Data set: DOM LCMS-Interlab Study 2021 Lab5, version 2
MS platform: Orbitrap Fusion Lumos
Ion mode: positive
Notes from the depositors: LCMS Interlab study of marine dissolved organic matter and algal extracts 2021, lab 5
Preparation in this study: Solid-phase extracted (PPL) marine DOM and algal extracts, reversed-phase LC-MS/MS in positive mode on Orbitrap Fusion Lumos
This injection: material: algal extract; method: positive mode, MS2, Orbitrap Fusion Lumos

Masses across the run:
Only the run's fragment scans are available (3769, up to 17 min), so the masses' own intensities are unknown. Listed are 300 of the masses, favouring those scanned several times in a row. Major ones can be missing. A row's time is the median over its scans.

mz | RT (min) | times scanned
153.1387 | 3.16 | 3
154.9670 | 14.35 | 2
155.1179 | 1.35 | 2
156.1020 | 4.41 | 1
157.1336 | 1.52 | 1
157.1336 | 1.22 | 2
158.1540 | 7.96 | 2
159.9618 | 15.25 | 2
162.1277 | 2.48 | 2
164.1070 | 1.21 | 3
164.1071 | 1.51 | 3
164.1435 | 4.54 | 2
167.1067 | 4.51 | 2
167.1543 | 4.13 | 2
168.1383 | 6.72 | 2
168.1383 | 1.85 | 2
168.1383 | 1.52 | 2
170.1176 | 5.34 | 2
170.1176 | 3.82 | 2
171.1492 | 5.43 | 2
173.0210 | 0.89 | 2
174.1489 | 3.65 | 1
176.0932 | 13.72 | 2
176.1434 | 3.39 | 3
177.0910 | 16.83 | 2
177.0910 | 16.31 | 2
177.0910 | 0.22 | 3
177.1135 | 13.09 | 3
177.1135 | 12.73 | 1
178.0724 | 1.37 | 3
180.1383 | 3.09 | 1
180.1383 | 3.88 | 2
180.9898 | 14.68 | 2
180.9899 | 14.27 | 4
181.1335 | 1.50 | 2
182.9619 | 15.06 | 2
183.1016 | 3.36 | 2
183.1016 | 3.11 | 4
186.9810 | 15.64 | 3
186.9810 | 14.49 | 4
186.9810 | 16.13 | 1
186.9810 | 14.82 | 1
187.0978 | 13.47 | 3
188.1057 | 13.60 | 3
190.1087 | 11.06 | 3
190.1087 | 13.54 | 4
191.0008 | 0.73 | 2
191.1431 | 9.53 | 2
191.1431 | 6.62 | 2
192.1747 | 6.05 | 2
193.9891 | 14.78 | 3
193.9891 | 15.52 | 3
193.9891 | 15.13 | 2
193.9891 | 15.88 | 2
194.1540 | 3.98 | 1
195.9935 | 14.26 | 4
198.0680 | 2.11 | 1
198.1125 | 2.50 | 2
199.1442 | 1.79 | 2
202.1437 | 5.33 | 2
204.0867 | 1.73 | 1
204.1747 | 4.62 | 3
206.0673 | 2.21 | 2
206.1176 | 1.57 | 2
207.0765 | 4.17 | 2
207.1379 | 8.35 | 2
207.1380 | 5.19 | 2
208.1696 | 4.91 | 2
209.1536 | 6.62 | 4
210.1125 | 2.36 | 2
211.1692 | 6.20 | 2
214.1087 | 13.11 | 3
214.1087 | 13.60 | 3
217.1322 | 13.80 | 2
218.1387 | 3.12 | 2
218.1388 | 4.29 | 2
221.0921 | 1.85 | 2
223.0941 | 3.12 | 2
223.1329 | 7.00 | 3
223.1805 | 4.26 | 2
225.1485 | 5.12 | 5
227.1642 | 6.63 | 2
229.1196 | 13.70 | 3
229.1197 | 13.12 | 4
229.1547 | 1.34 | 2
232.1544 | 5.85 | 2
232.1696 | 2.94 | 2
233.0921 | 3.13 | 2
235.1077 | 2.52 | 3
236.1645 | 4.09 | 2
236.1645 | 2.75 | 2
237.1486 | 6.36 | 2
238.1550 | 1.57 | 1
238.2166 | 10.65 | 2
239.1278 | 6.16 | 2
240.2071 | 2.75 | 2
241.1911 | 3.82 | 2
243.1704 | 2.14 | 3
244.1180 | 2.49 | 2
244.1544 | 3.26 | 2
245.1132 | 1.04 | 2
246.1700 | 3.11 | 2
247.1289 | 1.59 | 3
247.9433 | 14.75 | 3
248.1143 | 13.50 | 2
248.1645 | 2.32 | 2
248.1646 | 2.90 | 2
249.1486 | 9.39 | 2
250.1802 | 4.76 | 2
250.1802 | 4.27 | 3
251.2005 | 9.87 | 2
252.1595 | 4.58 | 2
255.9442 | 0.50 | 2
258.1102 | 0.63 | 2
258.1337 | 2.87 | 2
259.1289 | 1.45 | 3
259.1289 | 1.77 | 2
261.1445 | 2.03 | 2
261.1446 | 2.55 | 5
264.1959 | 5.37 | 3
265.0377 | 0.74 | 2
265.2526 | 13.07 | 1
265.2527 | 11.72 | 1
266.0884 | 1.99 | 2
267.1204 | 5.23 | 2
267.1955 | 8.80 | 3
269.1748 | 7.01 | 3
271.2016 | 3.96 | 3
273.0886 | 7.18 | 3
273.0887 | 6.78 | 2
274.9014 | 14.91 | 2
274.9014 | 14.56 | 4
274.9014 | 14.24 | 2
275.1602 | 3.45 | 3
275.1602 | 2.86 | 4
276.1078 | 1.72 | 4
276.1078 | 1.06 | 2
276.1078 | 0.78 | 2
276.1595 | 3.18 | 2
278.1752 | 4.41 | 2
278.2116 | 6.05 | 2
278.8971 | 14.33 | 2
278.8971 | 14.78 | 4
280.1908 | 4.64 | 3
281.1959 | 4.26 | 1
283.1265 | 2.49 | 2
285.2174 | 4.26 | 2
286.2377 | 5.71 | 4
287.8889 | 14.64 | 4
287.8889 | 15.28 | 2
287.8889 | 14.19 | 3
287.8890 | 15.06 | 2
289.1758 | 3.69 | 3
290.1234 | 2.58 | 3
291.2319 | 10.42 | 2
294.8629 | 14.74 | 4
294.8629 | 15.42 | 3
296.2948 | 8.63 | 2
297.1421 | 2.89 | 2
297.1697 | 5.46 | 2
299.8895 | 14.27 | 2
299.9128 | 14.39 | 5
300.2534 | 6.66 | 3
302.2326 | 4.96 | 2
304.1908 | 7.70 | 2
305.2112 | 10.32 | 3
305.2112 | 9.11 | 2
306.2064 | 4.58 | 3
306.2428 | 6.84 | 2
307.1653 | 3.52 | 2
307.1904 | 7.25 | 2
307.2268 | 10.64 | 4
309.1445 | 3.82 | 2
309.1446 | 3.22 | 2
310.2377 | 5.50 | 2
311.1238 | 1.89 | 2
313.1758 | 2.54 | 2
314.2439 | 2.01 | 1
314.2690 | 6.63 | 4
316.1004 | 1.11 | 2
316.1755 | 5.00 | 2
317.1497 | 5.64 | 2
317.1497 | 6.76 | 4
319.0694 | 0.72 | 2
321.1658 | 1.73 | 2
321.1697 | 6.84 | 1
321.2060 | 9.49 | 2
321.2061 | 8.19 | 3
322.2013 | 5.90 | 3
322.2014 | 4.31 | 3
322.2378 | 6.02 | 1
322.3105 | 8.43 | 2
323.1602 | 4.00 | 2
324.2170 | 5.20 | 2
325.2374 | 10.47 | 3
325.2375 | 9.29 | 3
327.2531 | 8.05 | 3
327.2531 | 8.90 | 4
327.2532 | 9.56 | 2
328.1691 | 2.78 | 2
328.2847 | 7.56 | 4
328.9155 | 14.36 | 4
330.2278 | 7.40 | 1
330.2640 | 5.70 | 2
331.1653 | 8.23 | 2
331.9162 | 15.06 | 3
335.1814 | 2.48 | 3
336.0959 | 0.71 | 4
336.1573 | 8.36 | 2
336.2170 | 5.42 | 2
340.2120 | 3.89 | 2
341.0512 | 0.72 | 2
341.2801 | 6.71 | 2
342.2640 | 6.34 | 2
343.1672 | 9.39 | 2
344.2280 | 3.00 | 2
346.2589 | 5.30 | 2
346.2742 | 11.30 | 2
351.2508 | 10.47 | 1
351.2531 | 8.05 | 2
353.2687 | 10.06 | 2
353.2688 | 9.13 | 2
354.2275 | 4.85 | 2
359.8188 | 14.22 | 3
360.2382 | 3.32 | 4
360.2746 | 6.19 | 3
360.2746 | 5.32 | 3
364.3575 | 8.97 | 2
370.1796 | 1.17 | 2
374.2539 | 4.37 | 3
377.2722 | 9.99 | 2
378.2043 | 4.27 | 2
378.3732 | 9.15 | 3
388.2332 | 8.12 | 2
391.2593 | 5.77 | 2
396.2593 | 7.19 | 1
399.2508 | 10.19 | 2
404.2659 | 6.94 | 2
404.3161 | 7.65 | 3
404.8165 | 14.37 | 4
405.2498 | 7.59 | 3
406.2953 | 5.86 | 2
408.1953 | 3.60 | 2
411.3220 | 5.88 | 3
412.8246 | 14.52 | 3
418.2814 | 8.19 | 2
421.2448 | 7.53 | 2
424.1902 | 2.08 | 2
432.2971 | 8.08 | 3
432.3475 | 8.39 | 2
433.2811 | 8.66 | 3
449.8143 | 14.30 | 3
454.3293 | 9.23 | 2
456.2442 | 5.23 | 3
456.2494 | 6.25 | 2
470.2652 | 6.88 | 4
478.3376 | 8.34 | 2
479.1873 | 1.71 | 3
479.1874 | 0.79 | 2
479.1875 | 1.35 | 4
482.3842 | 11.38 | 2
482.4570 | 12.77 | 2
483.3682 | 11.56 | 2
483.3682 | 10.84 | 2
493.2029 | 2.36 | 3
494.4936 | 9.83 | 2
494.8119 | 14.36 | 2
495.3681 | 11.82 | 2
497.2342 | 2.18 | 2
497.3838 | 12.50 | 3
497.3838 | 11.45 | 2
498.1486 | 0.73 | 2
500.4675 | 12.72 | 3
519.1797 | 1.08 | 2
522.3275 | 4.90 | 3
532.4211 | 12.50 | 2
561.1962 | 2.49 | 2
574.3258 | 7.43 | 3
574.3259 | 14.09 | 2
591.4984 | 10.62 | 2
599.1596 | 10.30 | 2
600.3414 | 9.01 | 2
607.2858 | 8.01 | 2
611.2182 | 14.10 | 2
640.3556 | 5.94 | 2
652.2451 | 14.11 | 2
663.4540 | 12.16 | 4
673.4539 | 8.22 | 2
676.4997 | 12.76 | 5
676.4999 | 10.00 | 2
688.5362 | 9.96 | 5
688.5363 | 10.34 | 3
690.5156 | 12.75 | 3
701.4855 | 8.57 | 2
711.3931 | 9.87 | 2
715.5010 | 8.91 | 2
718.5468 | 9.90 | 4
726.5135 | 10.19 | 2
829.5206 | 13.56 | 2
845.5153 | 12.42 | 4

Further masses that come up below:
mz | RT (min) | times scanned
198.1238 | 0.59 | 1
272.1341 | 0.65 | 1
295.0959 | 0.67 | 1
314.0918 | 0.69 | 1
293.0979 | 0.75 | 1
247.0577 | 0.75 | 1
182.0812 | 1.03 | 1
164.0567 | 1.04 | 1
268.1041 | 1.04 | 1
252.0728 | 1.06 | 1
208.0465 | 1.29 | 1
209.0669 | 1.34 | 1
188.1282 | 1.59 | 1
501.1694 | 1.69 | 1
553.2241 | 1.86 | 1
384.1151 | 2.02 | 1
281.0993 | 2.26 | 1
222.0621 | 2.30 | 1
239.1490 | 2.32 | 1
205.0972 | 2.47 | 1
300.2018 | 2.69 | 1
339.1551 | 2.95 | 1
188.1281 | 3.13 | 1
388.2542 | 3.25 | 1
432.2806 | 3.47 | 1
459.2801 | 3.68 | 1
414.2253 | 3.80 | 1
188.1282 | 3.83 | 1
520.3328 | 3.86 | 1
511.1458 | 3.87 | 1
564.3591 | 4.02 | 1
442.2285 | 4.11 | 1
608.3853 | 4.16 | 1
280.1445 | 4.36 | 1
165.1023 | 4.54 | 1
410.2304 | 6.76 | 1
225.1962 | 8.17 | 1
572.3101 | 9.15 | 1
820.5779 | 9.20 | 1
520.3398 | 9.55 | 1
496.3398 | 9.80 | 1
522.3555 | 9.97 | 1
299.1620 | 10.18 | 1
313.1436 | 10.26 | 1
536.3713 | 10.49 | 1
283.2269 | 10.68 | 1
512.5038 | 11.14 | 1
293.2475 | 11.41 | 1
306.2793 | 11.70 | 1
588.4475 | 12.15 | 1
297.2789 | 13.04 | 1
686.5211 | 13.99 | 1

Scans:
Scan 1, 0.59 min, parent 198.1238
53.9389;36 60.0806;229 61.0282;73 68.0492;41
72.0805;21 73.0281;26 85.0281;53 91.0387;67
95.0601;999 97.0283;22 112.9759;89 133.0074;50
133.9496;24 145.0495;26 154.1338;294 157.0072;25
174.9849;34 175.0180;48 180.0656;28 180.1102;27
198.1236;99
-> Likely Hercynine, C[N+](C)(C)C(Cc1cnc[nH]1)C(=O)[O-] (C9H15N3O2, [M+H]+). (p = 0.71).
Candidates for C9H15N3O2 [M+H]+, with the chance of each:
- Hercynine, C[N+](C)(C)C(Cc1cnc[nH]1)C(=O)[O-], p=0.71
- none of these, p=0.29
Peaks:
- 60.0806 C3H10N+ protonated trimethylamine
- 61.0282 C2H5O2+
- 68.0492 C4H6N+
- 85.0281 C4H5O2+
- 95.0601 C5H7N2+
- 154.1338 C8H16N3+
- 198.1236 C9H16N3O2+ (precursor)

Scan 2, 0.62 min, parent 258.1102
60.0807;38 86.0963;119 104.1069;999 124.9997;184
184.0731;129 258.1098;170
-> Level 2: Glycero-3-phosphocholine | C8H20NO6P | [M+H]+ | O(CC(O)CO)P(=O)([O-])OCC[N+](C)(C)C. Compound class: Glycerophospholipids.
Peaks:
- 60.0807 C3H10N+
- 86.0963 C5H12N+
- 104.1069 C5H14NO+
- 124.9997 C2H6O4P+
- 184.0731 C5H15NO4P+
- 258.1098 C8H21NO6P+ (precursor)

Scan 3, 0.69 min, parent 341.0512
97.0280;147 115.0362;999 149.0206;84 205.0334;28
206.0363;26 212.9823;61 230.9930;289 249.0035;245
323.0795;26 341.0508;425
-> Tentatively O=S(=O)(O)CC1OC(OCC(O)CO)C(O)C(O)C1O or a related isomer (C9H18O10S, [M+Na]+). (p = 0.69). Likely class: Glycerolipids.
Peaks:
- 97.0280 C5H5O2+
- 115.0362 C3H8NaO3+
- 249.0035 C6H10NaO7S+
- 341.0508 C9H18NaO10S+ (precursor)

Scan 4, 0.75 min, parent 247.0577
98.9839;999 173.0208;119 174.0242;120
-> Likely glycero-3-phospho-(1'-glycerol), O=P(O)(OCC(O)CO)OCC(O)CO (C6H15O8P, [M+H]+). (p = 0.71).
Candidates for C6H15O8P [M+H]+, with the chance of each:
- glycero-3-phospho-(1'-glycerol), O=P(O)(OCC(O)CO)OCC(O)CO, p=0.71
- O=P(O)(OCC(O)CO)OC(CO)CO, p=0.04
- none of these, p=0.25
Peaks:
- 98.9839 H4O4P+
- 173.0208 C3H10O6P+

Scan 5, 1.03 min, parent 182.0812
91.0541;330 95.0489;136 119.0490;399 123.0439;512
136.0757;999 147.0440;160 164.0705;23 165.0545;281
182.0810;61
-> Level 2: Tyrosine | C9H11NO3 | [M+H]+ | c1cc(O)ccc1CC(N)C(=O)O. Belongs to Organic acids and derivatives / Carboxylic acids and derivatives.
Peaks:
- 91.0541 C7H7+
- 95.0489 C6H7O+
- 119.0490 C8H7O+
- 123.0439 C7H7O2+
- 136.0757 C8H10NO+
- 147.0440 C9H7O2+
- 165.0545 C9H9O3+
- 182.0810 C9H12NO3+ (precursor)

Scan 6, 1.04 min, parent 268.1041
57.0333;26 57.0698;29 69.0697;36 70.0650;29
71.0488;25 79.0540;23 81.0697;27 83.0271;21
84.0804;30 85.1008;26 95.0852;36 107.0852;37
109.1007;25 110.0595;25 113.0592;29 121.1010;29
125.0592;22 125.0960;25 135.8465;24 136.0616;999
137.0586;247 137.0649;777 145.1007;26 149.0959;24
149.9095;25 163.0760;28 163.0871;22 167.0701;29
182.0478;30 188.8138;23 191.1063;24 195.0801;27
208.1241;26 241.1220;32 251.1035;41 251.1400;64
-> Tentatively Adenosine, Nc1ncnc2c1ncn2C1OC(CO)C(O)C1O or a related isomer (C10H13N5O4, [M+H]+). (p = 0.69).
Candidates for C10H13N5O4 [M+H]+, with the chance of each:
- Adenosine, Nc1ncnc2c1ncn2C1OC(CO)C(O)C1O, p=0.11
- 2-(6-aminopurin-9-yl)oxane-3,4,5-triol, Nc1ncnc2c1ncn2C1OCC(O)C(O)C1O, p=0.06
- 2-(hydroxymethyl)-5-(2-imino-1H-purin-9-yl)oxolane-3,4-diol, N=c1nc2c(c[nH]1)ncn2C1OC(CO)C(O)C1O, p=0.05
- none of these, p=0.78
Peaks:
- 136.0616 C5H6N5+

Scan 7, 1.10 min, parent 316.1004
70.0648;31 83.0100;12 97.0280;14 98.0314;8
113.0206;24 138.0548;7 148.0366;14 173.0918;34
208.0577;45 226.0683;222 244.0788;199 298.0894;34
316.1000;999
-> [M+Na]+ of N-Acetylmuramic Acid (C11H19NO8); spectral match. O(C(C)C(=O)O)C1C(O)C(CO)OC(O)C1N=C(C)O. (Organic oxygen compounds > Organooxygen compounds).
Peaks:
- 83.0100 C2H4NaO2+
- 113.0206 C3H6NaO3+
- 138.0548 C7H8NO2+
- 148.0366 C6H7NNaO2+
- 208.0577 C8H11NNaO4+
- 226.0683 C8H13NNaO5+
- 244.0788 C8H15NNaO6+
- 298.0894 C11H17NNaO7+
- 316.1000 C11H19NNaO8+ (precursor)

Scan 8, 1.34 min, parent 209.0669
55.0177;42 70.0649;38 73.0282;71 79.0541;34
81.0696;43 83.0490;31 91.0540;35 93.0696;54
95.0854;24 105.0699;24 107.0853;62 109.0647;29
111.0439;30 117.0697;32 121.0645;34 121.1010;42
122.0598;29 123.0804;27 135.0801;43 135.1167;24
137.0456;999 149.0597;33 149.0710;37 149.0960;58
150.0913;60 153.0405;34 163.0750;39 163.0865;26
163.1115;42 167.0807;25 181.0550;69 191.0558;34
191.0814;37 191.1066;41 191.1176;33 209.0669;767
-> Tentatively 3-(6-oxo-1H-purin-9-yl)propanoic acid, O=C(O)CCn1cnc2c(=O)[nH]cnc21 or a related isomer (C8H8N4O3, [M+H]+). (p = 0.50).
Candidates for C8H8N4O3 [M+H]+, with the chance of each:
- 3-(6-oxo-1H-purin-9-yl)propanoic acid, O=C(O)CCn1cnc2c(=O)[nH]cnc21, p=0.29
- none of these, p=0.71
Peaks:
- 55.0177 C3H3O+
- 73.0282 C3H5O2+
- 81.0696 C6H9+
- 137.0456 C5H5N4O+
- 209.0669 C8H9N4O3+ (precursor)

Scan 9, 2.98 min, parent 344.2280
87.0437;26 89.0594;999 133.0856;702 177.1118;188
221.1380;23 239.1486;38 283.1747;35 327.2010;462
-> C14H30O8, seen as [M+NH4]+; assigned to heptaethylene glycol, OCCOCCOCCOCCOCCOCCOCCO. (p = 0.96). Likely class: Organooxygen compounds.
Candidates for C14H30O8 [M+NH4]+, with the chance of each:
- heptaethylene glycol, OCCOCCOCCOCCOCCOCCOCCO, p=0.96
- none of these, p=0.04
Peaks:
- 89.0594 C4H9O2+ (piece *CCOCCO)
- 133.0856 C6H13O3+ (piece *CCOCCOCCO)
- 177.1118 C8H17O4+ (piece *CCOCCOCCOCCO)
- 327.2010 C14H31O8+

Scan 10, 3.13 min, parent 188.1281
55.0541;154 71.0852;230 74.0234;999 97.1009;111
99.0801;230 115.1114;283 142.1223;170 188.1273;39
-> Tentatively 2-amino-4-oxononanoic acid, CCCCCC(=O)CC(N)C(=O)O (C9H17NO3, [M+H]+). (p = 0.69). Likely class: Carboxylic acids and derivatives.
Candidates for C9H17NO3 [M+H]+, with the chance of each:
- 2-amino-4-oxononanoic acid, CCCCCC(=O)CC(N)C(=O)O, p=0.69
- none of these, p=0.31
Peaks:
- 55.0541 C4H7+
- 71.0852 C5H11+
- 74.0234 C2H4NO2+
- 97.1009 C7H13+
- 99.0801 C6H11O+
- 115.1114 C7H15O+
- 142.1223 C8H16NO+
- 188.1273 C9H18NO3+ (precursor)

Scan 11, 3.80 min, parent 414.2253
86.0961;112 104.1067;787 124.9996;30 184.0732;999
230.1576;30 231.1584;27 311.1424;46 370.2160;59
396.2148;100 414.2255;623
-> A weak lead: LPC 9:0;O, C17H36NO8P, [M+H]+. (p = 0.84).
Peaks:
- 86.0961 C5H12N+
- 104.1067 C5H14NO+
- 184.0732 C5H15NO4P+
- 396.2148 C17H35NO7P+
- 414.2255 C17H37NO8P+ (precursor)

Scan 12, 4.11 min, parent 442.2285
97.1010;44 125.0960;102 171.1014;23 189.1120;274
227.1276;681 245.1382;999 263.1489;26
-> A weak lead: MGMG 9:1;O2, C18H32O11, [M+NH4]+. (p = 0.78).
Peaks:
- 97.1010 C7H13+
- 125.0960 C8H13O+
- 189.1120 C9H17O4+
- 227.1276 C12H19O4+
- 245.1382 C12H21O5+

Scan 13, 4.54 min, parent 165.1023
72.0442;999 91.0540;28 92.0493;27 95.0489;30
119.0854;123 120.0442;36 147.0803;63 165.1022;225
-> Likely Fenuron, CN(C)C(=O)Nc1ccccc1 (C9H12N2O, [M+H]+). (p = 0.87). Likely class: Benzene and substituted derivatives.
Candidates for C9H12N2O [M+H]+, with the chance of each:
- Fenuron, CN(C)C(=O)Nc1ccccc1, p=0.87
- none of these, p=0.13
Peaks:
- 72.0442 C3H6NO+
- 165.1022 C9H13N2O+ (precursor)

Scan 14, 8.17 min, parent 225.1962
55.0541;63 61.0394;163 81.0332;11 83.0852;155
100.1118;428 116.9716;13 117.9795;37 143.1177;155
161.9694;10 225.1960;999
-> [M+H]+ of Dicyclohexylurea (C13H24N2O); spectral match. O=C(NC1CCCCC1)NC1CCCCC1. Compound class: Organic acids and derivatives > Organic carbonic acids and derivatives.
Peaks:
- 55.0541 C4H7+
- 83.0852 C6H11+ (piece *C1CCCCC1)
- 100.1118 C6H14N+ (piece *NC1CCCCC1)
- 143.1177 C7H15N2O+ (piece *NC(=O)NC1CCCCC1)
- 225.1960 C13H25N2O+ (precursor)

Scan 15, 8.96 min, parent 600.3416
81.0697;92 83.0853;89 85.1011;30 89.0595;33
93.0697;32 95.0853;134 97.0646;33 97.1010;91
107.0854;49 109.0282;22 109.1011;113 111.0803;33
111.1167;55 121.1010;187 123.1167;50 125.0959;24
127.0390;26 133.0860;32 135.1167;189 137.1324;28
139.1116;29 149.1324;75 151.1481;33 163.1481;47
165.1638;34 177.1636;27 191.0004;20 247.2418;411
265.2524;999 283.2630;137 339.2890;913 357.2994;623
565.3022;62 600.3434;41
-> A weak lead: SQMG 18:1, C27H50O11S, [M+NH4]+. (p = 0.57).
Peaks:
- 81.0697 C6H9+
- 83.0853 C6H11+
- 95.0853 C7H11+
- 97.1010 C7H13+
- 107.0854 C8H11+
- 109.1011 C8H13+
- 111.1167 C8H15+
- 121.1010 C9H13+
- 123.1167 C9H15+
- 135.1167 C10H15+
- 149.1324 C11H17+
- 163.1481 C12H19+
- 247.2418 C18H31+
- 265.2524 C18H33O+
- 283.2630 C18H35O2+
- 339.2890 C21H39O3+
- 357.2994 C21H41O4+
- 565.3022 C27H49O10S+
- 600.3434 C27H54NO11S+ (precursor)

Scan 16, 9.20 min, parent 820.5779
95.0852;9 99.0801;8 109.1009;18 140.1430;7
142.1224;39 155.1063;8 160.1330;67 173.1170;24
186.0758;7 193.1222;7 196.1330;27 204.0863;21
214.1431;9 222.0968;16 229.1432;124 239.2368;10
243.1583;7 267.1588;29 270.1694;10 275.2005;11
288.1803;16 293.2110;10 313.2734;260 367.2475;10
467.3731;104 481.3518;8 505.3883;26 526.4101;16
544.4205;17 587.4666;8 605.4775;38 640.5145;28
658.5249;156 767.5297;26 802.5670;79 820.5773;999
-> A weak lead: Hex2Cer 31:1;O2, C43H81NO13, [M+H]+. (p = 0.54).
Peaks:
- 109.1009 C8H13+
- 142.1224 C8H16NO+
- 160.1330 C8H18NO2+
- 173.1170 C9H17O3+
- 196.1330 C11H18NO2+
- 204.0863 C8H14NO5+
- 222.0968 C8H16NO6+
- 229.1432 C12H21O4+
- 267.1588 C15H23O4+
- 275.2005 C18H27O2+
- 288.1803 C14H26NO5+
- 313.2734 C19H37O3+
- 467.3731 C28H51O5+
- 526.4101 C30H56NO6+
- 544.4205 C30H58NO7+
- 640.5145 C37H70NO7+
- 658.5249 C37H72NO8+
- 767.5297 C43H75O11+
- 802.5670 C43H80NO12+
- 820.5773 C43H82NO13+ (precursor)

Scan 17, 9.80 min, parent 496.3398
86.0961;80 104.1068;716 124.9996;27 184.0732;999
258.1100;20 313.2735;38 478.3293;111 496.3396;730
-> [M+H]+ of LPC 16:0, C24H50NO7P (rule-based lipid annotation).
Peaks:
- 86.0961 C5H12N+
- 104.1068 C5H14NO+
- 184.0732 C5H15NO4P+
- 478.3293 C24H49NO6P+
- 496.3396 C24H51NO7P+ (precursor)

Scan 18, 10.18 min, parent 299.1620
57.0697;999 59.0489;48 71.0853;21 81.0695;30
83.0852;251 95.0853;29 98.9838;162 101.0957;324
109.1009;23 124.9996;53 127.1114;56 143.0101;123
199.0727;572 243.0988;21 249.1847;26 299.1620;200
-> C12H27O6P, [M+H]+: Bis(2-butoxyethyl) hydrogen phosphate or an isomer (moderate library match). P(=O)(O)(OCCOCCCC)OCCOCCCC.
Peaks:
- 57.0697 C4H9+
- 59.0489 C3H7O+
- 83.0852 C6H11+
- 98.9838 H4O4P+
- 101.0957 C6H13O+
- 143.0101 C2H8O5P+
- 199.0727 C6H16O5P+
- 299.1620 C12H28O6P+ (precursor)

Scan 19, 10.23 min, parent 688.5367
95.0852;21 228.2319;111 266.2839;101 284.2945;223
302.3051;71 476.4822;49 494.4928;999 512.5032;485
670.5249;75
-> Likely alpha-glucuronyl ceramide, CCCCCCCCCCCCCCCC(O)C(COC1OC(C(=O)O)C(O)C(O)C1O)NC(=O)CCCCCCCCCCCCC or a close isomer (C38H73NO9, [M+H]+). (p = 0.75). Likely class: Sphingolipids.
Peaks:
- 228.2319 C14H30NO+
- 266.2839 C18H36N+
- 284.2945 C18H38NO+
- 302.3051 C18H40NO2+
- 476.4822 C32H62NO+
- 494.4928 C32H64NO2+
- 512.5032 C32H66NO3+
- 670.5249 C38H72NO8+

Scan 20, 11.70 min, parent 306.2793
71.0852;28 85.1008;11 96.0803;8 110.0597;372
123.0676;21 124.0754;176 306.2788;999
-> Tentatively 4-(tetradecylamino)phenol, CCCCCCCCCCCCCCNc1ccc(O)cc1 or a related isomer (C20H35NO, [M+H]+). (p = 0.62). Likely class: Organonitrogen compounds.
Peaks:
- 71.0852 C5H11+
- 110.0597 C6H8NO+
- 124.0754 C7H10NO+
- 306.2788 C20H36NO+ (precursor)

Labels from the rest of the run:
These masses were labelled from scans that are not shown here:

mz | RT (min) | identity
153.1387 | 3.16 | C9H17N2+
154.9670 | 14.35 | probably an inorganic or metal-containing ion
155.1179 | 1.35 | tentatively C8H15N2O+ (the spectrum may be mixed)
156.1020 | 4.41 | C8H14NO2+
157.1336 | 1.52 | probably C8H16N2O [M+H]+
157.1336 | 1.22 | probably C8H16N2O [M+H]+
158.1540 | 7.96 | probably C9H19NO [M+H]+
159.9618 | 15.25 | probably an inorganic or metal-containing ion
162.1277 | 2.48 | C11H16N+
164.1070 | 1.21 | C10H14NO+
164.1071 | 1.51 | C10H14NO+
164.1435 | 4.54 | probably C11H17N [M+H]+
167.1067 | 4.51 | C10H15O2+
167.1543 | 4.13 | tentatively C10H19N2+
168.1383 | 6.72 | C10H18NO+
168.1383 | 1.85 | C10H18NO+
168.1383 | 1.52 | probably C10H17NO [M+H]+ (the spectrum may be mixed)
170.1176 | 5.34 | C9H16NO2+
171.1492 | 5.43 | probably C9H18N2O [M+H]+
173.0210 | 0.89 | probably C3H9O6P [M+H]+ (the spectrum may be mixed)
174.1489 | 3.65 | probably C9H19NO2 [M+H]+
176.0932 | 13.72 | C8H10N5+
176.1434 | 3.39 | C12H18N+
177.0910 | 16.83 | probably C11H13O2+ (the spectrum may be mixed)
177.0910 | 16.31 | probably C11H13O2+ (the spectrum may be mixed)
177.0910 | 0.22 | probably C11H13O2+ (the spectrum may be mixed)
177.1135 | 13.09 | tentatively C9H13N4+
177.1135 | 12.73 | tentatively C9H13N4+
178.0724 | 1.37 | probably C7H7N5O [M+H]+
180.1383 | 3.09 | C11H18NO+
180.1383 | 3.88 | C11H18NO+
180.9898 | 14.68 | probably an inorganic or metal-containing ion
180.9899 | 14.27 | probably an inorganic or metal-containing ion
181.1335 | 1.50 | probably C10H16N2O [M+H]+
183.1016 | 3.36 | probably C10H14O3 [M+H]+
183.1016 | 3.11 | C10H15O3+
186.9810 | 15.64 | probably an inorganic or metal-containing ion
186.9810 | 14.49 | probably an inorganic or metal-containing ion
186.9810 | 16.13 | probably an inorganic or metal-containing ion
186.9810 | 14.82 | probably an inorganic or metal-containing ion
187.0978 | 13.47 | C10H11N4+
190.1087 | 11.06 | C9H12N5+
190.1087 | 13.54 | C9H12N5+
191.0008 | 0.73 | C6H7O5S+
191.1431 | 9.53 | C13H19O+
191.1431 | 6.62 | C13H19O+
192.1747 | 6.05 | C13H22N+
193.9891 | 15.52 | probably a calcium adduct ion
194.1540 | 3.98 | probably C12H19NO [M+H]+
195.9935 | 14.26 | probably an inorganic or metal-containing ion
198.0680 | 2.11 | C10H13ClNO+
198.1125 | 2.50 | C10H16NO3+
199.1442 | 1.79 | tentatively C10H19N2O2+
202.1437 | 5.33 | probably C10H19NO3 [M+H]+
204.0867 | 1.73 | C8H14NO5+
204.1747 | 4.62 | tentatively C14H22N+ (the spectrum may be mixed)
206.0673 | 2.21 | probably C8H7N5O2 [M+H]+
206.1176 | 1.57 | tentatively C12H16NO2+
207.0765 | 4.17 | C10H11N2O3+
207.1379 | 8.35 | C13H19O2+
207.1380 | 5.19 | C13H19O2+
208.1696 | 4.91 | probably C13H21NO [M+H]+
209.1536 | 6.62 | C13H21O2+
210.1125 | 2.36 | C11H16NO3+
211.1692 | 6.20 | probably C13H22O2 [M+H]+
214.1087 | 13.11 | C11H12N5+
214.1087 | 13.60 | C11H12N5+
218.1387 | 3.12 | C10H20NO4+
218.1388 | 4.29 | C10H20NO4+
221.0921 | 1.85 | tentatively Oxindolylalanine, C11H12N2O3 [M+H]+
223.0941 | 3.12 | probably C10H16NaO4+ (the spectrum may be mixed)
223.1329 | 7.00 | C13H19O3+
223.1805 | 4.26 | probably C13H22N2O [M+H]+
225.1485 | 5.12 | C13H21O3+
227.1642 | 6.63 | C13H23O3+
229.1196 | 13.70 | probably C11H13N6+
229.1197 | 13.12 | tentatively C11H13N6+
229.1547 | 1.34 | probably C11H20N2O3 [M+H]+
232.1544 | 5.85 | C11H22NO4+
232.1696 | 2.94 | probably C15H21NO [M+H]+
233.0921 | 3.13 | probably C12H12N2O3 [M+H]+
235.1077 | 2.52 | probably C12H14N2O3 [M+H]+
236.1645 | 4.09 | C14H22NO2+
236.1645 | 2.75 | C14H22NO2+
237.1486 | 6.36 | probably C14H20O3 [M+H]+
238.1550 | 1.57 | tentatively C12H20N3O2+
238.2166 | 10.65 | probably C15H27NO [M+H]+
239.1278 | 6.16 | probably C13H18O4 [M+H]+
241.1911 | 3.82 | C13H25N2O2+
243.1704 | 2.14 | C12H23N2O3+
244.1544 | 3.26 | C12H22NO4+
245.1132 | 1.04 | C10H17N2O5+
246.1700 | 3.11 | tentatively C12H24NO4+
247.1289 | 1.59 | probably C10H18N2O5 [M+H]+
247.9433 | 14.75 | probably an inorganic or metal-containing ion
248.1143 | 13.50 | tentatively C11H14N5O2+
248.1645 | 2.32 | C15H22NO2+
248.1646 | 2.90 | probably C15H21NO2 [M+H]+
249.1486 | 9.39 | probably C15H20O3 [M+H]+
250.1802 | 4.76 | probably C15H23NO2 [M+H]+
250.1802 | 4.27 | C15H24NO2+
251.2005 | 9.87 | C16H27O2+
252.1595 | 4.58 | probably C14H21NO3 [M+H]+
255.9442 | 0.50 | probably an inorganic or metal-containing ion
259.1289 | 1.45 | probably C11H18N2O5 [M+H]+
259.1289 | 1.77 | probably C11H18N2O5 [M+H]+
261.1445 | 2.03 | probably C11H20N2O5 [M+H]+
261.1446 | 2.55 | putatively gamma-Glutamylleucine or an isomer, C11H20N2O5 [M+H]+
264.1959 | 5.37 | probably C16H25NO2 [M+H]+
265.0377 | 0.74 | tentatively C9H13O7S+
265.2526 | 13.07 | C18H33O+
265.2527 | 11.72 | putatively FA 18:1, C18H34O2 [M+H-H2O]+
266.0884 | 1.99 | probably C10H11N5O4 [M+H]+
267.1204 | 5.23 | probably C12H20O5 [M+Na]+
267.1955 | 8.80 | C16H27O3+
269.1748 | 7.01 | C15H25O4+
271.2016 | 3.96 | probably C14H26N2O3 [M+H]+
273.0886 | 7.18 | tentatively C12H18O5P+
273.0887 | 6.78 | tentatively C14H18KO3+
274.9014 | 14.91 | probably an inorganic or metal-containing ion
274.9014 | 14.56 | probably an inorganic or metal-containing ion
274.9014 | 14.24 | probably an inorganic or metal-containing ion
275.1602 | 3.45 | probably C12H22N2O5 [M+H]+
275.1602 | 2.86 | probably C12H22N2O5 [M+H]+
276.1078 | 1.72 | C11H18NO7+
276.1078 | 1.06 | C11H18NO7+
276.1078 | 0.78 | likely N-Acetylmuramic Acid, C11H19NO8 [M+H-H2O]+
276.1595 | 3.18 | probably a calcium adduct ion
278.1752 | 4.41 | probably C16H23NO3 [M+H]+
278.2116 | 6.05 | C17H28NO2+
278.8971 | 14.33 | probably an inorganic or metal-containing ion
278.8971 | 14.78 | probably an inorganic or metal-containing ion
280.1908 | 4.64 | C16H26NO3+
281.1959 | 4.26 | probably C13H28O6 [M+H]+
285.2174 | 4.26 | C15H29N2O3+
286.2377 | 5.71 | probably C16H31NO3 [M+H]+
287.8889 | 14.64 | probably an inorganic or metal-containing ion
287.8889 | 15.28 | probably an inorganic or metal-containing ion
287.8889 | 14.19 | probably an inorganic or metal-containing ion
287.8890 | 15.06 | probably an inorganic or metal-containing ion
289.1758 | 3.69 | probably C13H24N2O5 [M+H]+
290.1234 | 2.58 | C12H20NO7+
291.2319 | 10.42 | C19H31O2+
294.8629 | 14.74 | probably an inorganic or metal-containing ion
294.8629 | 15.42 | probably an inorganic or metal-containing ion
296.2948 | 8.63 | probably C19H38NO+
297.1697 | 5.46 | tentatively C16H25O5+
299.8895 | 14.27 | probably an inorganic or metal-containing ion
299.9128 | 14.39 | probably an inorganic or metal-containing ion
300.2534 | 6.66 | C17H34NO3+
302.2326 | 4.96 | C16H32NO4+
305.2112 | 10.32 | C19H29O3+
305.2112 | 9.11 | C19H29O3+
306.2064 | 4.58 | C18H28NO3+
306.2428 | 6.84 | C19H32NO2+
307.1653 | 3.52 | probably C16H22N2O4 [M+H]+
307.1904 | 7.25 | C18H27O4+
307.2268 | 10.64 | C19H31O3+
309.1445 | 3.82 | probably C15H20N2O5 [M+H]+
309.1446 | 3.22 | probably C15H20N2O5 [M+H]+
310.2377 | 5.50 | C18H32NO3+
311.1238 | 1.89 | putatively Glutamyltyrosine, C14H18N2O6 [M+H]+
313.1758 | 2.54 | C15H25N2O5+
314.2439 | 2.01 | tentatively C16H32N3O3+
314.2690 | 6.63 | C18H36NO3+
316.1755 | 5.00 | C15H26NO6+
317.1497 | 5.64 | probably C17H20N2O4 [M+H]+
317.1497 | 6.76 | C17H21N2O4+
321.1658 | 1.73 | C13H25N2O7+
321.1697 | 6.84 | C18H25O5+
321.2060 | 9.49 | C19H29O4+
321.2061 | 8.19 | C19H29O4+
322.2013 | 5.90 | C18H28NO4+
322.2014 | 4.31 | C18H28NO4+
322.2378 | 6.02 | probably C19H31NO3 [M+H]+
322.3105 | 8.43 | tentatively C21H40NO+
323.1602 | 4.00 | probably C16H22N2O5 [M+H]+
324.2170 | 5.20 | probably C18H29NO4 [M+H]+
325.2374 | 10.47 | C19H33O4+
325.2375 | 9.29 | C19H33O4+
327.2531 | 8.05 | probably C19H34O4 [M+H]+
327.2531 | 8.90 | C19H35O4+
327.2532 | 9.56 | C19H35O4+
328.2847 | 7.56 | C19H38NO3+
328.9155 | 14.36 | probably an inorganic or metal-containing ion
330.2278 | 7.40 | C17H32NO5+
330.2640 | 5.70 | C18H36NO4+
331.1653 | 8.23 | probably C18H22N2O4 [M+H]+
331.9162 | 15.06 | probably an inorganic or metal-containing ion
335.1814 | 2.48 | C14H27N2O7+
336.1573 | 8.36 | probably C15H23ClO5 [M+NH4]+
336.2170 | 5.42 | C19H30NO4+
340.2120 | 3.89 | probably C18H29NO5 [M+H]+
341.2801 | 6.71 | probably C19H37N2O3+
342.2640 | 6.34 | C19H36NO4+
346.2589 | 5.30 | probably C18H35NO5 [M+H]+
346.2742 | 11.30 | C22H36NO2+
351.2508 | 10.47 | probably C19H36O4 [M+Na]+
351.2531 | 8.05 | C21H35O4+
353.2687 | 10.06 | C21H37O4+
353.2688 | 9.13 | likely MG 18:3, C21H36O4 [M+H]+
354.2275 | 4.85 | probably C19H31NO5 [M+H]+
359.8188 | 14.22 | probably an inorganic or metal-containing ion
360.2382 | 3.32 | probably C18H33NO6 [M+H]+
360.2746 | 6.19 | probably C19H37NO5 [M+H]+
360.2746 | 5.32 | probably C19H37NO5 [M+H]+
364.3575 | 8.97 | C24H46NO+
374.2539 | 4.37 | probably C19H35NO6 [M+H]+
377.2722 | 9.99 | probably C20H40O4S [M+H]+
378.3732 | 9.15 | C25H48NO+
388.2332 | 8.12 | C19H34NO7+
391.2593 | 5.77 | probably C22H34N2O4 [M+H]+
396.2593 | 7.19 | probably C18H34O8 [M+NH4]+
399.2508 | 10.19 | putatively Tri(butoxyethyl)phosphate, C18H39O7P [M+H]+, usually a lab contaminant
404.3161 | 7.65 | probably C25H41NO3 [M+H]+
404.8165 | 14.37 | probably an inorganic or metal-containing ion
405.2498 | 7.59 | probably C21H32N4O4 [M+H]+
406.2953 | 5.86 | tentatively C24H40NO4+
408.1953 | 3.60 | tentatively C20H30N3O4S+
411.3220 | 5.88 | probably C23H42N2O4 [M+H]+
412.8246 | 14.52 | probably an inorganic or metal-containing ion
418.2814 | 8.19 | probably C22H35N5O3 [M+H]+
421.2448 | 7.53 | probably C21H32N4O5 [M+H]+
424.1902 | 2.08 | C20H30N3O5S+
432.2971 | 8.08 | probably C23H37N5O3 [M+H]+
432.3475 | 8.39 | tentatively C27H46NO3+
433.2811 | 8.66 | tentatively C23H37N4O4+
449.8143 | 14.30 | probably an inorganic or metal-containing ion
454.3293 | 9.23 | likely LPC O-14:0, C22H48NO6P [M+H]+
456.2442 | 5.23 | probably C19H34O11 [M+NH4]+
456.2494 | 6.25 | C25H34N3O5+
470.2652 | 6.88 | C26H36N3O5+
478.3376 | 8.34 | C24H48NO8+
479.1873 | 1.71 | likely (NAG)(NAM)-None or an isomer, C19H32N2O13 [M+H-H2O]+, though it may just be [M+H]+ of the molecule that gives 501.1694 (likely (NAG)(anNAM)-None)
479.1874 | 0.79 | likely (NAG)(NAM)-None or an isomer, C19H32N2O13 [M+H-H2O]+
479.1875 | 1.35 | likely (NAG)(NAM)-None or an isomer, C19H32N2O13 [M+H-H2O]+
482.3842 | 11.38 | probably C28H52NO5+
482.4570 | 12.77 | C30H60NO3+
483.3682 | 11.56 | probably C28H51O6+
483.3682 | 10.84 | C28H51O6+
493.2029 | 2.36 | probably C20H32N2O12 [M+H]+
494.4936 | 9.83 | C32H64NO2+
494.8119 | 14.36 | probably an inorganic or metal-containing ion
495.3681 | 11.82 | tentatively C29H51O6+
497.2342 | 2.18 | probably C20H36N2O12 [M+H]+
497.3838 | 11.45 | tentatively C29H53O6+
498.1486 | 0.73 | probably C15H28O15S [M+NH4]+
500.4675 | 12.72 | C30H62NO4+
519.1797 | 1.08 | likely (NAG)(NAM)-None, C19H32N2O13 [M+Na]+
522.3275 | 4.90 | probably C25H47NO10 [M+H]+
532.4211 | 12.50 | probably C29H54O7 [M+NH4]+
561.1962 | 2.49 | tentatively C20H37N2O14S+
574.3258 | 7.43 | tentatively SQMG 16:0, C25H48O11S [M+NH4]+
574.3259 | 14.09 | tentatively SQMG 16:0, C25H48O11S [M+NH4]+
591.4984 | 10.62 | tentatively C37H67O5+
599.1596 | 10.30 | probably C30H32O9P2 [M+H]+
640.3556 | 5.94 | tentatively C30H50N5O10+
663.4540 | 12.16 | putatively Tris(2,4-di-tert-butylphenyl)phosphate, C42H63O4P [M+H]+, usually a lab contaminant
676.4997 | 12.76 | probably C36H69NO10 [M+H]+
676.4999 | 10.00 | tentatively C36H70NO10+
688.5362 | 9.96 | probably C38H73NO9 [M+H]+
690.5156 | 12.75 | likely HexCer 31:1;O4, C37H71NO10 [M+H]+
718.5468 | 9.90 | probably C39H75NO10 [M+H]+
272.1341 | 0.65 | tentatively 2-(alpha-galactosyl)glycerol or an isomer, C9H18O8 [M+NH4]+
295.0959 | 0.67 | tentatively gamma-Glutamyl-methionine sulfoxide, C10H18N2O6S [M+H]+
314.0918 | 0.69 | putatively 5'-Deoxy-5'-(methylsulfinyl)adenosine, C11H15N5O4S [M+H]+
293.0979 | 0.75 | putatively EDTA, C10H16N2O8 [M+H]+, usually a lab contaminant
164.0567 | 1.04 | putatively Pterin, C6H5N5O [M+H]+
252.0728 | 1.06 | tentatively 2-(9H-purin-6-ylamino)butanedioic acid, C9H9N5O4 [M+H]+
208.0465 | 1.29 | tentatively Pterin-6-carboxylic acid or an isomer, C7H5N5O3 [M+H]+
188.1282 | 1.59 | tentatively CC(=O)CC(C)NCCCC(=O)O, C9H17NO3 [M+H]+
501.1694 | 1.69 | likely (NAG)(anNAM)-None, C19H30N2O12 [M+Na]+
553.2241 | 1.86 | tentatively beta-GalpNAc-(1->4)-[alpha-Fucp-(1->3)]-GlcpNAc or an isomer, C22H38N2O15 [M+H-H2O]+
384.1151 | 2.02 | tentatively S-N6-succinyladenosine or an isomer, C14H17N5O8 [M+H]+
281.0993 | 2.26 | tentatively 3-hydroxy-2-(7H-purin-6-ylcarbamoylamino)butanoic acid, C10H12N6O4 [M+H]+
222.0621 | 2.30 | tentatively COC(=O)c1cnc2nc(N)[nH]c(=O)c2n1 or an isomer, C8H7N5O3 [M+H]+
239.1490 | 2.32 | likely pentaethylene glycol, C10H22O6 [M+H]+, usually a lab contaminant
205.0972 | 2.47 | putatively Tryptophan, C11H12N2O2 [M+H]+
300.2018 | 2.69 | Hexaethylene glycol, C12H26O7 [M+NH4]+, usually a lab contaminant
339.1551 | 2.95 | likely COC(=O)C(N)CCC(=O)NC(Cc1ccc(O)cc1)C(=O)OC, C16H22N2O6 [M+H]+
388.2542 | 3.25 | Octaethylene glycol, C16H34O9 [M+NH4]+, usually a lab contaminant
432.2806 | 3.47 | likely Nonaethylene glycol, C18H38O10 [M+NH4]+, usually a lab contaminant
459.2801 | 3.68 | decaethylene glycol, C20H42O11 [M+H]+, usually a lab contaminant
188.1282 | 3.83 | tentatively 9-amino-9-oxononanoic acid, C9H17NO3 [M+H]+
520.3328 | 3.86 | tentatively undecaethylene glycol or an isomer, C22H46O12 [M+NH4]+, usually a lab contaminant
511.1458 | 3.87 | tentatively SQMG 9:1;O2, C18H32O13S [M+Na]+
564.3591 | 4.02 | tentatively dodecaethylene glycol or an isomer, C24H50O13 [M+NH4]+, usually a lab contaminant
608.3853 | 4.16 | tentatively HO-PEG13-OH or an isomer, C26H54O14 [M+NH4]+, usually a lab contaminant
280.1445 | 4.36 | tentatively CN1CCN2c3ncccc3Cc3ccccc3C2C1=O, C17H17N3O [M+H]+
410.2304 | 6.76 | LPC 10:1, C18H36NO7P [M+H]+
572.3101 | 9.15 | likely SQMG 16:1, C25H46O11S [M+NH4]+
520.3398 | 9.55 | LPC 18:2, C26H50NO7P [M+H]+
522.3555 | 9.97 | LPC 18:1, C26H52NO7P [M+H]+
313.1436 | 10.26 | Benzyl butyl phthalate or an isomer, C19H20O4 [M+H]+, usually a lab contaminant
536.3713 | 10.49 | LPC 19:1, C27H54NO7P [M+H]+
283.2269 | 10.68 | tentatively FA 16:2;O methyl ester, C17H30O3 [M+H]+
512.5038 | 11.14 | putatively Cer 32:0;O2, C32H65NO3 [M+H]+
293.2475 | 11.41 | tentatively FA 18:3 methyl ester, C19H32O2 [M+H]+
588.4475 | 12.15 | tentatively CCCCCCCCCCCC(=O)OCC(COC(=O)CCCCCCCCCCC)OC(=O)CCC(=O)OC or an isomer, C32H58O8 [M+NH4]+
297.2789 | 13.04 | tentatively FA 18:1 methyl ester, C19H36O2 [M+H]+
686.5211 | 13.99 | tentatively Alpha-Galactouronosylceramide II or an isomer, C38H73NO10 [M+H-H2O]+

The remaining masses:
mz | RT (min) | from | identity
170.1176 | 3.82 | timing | probably [M+H-H2O]+ of the molecule that gives 188.1282 (tentatively 9-amino-9-oxononanoic acid)
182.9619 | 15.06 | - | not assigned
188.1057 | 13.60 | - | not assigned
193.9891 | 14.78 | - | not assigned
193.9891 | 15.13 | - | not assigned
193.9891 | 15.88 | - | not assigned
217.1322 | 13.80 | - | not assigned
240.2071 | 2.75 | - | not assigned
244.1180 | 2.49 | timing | probably [M+H-NH3]+ of the molecule that gives 261.1446 (putatively gamma-Glutamylleucine or an isomer)
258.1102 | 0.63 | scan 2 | putatively Glycero-3-phosphocholine, C8H20NO6P [M+H]+
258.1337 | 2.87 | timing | probably [M+H-NH3]+ of the molecule that gives 275.1602 (C12H22N2O5)
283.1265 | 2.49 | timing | probably [M+Na]+ of the molecule that gives 261.1446 (putatively gamma-Glutamylleucine or an isomer)
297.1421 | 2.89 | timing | probably [M+Na]+ of the molecule that gives 275.1602 (C12H22N2O5)
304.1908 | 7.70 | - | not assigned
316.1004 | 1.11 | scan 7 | putatively N-Acetylmuramic Acid, C11H19NO8 [M+Na]+
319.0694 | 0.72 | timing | probably [M+H]+ of the molecule that gives 341.0512 (tentatively O=S(=O)(O)CC1OC(OCC(O)CO)C(O)C(O)C1O or an isomer)
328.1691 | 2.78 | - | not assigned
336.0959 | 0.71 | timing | probably [M+NH4]+ of the molecule that gives 341.0512 (tentatively O=S(=O)(O)CC1OC(OCC(O)CO)C(O)C(O)C1O or an isomer)
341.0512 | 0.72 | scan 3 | tentatively O=S(=O)(O)CC1OC(OCC(O)CO)C(O)C(O)C1O or an isomer, C9H18O10S [M+Na]+
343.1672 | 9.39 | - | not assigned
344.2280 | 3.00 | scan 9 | heptaethylene glycol, C14H30O8 [M+NH4]+, usually a lab contaminant
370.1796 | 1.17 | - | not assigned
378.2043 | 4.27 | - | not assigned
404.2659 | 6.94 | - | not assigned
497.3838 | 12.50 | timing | probably [M+H-H2O]+ of the molecule that gives 532.4211 (C29H54O7)
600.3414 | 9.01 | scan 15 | tentatively SQMG 18:1, C27H50O11S [M+NH4]+
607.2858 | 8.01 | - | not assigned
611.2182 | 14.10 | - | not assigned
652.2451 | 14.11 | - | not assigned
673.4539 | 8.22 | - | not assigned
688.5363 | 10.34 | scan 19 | likely alpha-glucuronyl ceramide or an isomer, C38H73NO9 [M+H]+
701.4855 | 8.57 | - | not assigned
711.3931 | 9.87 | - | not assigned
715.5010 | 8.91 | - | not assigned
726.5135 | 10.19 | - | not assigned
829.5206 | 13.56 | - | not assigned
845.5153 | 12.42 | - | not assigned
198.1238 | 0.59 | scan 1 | likely Hercynine, C9H15N3O2 [M+H]+
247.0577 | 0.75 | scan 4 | likely glycero-3-phospho-(1'-glycerol), C6H15O8P [M+H]+
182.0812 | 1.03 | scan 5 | putatively Tyrosine, C9H11NO3 [M+H]+
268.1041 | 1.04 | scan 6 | tentatively Adenosine or an isomer, C10H13N5O4 [M+H]+
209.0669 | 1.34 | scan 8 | tentatively 3-(6-oxo-1H-purin-9-yl)propanoic acid or an isomer, C8H8N4O3 [M+H]+
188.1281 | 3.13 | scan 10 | tentatively 2-amino-4-oxononanoic acid, C9H17NO3 [M+H]+
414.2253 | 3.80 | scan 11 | tentatively LPC 9:0;O, C17H36NO8P [M+H]+
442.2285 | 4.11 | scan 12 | tentatively MGMG 9:1;O2, C18H32O11 [M+NH4]+
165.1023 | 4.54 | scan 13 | likely Fenuron, C9H12N2O [M+H]+
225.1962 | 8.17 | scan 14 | putatively Dicyclohexylurea, C13H24N2O [M+H]+, usually a lab contaminant
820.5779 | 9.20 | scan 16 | tentatively Hex2Cer 31:1;O2, C43H81NO13 [M+H]+
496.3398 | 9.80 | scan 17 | LPC 16:0, C24H50NO7P [M+H]+
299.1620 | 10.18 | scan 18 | tentatively Bis(2-butoxyethyl) hydrogen phosphate or an isomer, C12H27O6P [M+H]+, usually a lab contaminant
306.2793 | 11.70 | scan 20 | tentatively 4-(tetradecylamino)phenol or an isomer, C20H35NO [M+H]+

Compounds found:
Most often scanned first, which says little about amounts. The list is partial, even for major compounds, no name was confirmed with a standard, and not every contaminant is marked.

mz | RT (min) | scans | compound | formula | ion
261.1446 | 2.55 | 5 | putatively gamma-Glutamylleucine or an isomer | C11H20N2O5 | [M+H]+
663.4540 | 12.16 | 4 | putatively Tris(2,4-di-tert-butylphenyl)phosphate, usually a lab contaminant | C42H63O4P | [M+H]+
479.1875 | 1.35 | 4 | likely (NAG)(NAM)-None or an isomer | C19H32N2O13 | [M+H-H2O]+
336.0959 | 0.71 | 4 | tentatively O=S(=O)(O)CC1OC(OCC(O)CO)C(O)C(O)C1O or an isomer | C9H18O10S | probably [M+NH4]+
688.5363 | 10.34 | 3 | likely alpha-glucuronyl ceramide or an isomer | C38H73NO9 | [M+H]+
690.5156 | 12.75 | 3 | likely HexCer 31:1;O4 | C37H71NO10 | [M+H]+
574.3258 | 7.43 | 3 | tentatively SQMG 16:0 | C25H48O11S | [M+NH4]+
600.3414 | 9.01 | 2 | tentatively SQMG 18:1 | C27H50O11S | [M+NH4]+
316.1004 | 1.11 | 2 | putatively N-Acetylmuramic Acid | C11H19NO8 | [M+Na]+
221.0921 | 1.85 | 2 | tentatively Oxindolylalanine | C11H12N2O3 | [M+H]+
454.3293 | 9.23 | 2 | likely LPC O-14:0 | C22H48NO6P | [M+H]+
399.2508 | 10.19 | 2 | putatively Tri(butoxyethyl)phosphate, usually a lab contaminant | C18H39O7P | [M+H]+
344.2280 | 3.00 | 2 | heptaethylene glycol, usually a lab contaminant | C14H30O8 | [M+NH4]+
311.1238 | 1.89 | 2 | putatively Glutamyltyrosine | C14H18N2O6 | [M+H]+
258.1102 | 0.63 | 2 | putatively Glycero-3-phosphocholine | C8H20NO6P | [M+H]+
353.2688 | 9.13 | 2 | likely MG 18:3 | C21H36O4 | [M+H]+
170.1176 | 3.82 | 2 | tentatively 9-amino-9-oxononanoic acid | C9H17NO3 | probably [M+H-H2O]+
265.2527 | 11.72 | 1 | putatively FA 18:1 | C18H34O2 | [M+H-H2O]+
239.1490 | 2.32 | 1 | likely pentaethylene glycol, usually a lab contaminant | C10H22O6 | [M+H]+
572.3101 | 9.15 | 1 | likely SQMG 16:1 | C25H46O11S | [M+NH4]+
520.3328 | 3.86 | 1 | tentatively undecaethylene glycol or an isomer, usually a lab contaminant | C22H46O12 | [M+NH4]+
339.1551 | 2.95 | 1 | likely COC(=O)C(N)CCC(=O)NC(Cc1ccc(O)cc1)C(=O)OC | C16H22N2O6 | [M+H]+
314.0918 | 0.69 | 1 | putatively 5'-Deoxy-5'-(methylsulfinyl)adenosine | C11H15N5O4S | [M+H]+
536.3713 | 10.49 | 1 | LPC 19:1 | C27H54NO7P | [M+H]+
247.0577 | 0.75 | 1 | likely glycero-3-phospho-(1'-glycerol) | C6H15O8P | [M+H]+
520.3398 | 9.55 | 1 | LPC 18:2 | C26H50NO7P | [M+H]+
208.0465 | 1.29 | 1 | tentatively Pterin-6-carboxylic acid or an isomer | C7H5N5O3 | [M+H]+
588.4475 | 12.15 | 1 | tentatively CCCCCCCCCCCC(=O)OCC(COC(=O)CCCCCCCCCCC)OC(=O)CCC(=O)OC or an isomer | C32H58O8 | [M+NH4]+
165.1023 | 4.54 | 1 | likely Fenuron | C9H12N2O | [M+H]+
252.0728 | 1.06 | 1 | tentatively 2-(9H-purin-6-ylamino)butanedioic acid | C9H9N5O4 | [M+H]+
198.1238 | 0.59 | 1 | likely Hercynine | C9H15N3O2 | [M+H]+
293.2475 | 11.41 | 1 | tentatively FA 18:3 methyl ester | C19H32O2 | [M+H]+
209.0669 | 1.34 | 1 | tentatively 3-(6-oxo-1H-purin-9-yl)propanoic acid or an isomer | C8H8N4O3 | [M+H]+
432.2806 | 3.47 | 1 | likely Nonaethylene glycol, usually a lab contaminant | C18H38O10 | [M+NH4]+
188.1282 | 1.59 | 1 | tentatively CC(=O)CC(C)NCCCC(=O)O | C9H17NO3 | [M+H]+
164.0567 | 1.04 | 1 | putatively Pterin | C6H5N5O | [M+H]+
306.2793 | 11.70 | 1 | tentatively 4-(tetradecylamino)phenol or an isomer | C20H35NO | [M+H]+
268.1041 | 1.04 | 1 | tentatively Adenosine or an isomer | C10H13N5O4 | [M+H]+
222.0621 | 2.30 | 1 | tentatively COC(=O)c1cnc2nc(N)[nH]c(=O)c2n1 or an isomer | C8H7N5O3 | [M+H]+
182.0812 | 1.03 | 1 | putatively Tyrosine | C9H11NO3 | [M+H]+
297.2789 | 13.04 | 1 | tentatively FA 18:1 methyl ester | C19H36O2 | [M+H]+
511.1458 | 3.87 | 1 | tentatively SQMG 9:1;O2 | C18H32O13S | [M+Na]+
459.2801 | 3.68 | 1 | decaethylene glycol, usually a lab contaminant | C20H42O11 | [M+H]+
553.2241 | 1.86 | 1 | tentatively beta-GalpNAc-(1->4)-[alpha-Fucp-(1->3)]-GlcpNAc or an isomer | C22H38N2O15 | [M+H-H2O]+
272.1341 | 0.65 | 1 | tentatively 2-(alpha-galactosyl)glycerol or an isomer | C9H18O8 | [M+NH4]+
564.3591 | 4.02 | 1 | tentatively dodecaethylene glycol or an isomer, usually a lab contaminant | C24H50O13 | [M+NH4]+
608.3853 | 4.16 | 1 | tentatively HO-PEG13-OH or an isomer, usually a lab contaminant | C26H54O14 | [M+NH4]+
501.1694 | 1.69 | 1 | likely (NAG)(anNAM)-None | C19H30N2O12 | [M+Na]+
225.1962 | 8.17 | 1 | putatively Dicyclohexylurea, usually a lab contaminant | C13H24N2O | [M+H]+
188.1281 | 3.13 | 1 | tentatively 2-amino-4-oxononanoic acid | C9H17NO3 | [M+H]+
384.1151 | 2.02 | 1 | tentatively S-N6-succinyladenosine or an isomer | C14H17N5O8 | [M+H]+
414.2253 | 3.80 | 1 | tentatively LPC 9:0;O | C17H36NO8P | [M+H]+
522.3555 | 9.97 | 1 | LPC 18:1 | C26H52NO7P | [M+H]+
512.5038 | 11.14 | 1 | putatively Cer 32:0;O2 | C32H65NO3 | [M+H]+
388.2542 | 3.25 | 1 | Octaethylene glycol, usually a lab contaminant | C16H34O9 | [M+NH4]+
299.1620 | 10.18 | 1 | tentatively Bis(2-butoxyethyl) hydrogen phosphate or an isomer, usually a lab contaminant | C12H27O6P | [M+H]+
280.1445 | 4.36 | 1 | tentatively CN1CCN2c3ncccc3Cc3ccccc3C2C1=O | C17H17N3O | [M+H]+
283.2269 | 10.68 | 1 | tentatively FA 16:2;O methyl ester | C17H30O3 | [M+H]+
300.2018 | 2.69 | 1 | Hexaethylene glycol, usually a lab contaminant | C12H26O7 | [M+NH4]+
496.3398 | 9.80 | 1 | LPC 16:0 | C24H50NO7P | [M+H]+
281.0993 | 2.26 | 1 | tentatively 3-hydroxy-2-(7H-purin-6-ylcarbamoylamino)butanoic acid | C10H12N6O4 | [M+H]+
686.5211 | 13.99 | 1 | tentatively Alpha-Galactouronosylceramide II or an isomer | C38H73NO10 | [M+H-H2O]+
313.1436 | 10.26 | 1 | Benzyl butyl phthalate or an isomer, usually a lab contaminant | C19H20O4 | [M+H]+
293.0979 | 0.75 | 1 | putatively EDTA, usually a lab contaminant | C10H16N2O8 | [M+H]+
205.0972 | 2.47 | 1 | putatively Tryptophan | C11H12N2O2 | [M+H]+
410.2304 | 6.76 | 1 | LPC 10:1 | C18H36NO7P | [M+H]+
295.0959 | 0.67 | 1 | tentatively gamma-Glutamyl-methionine sulfoxide | C10H18N2O6S | [M+H]+
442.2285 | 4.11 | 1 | tentatively MGMG 9:1;O2 | C18H32O11 | [M+NH4]+
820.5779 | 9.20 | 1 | tentatively Hex2Cer 31:1;O2 | C43H81NO13 | [M+H]+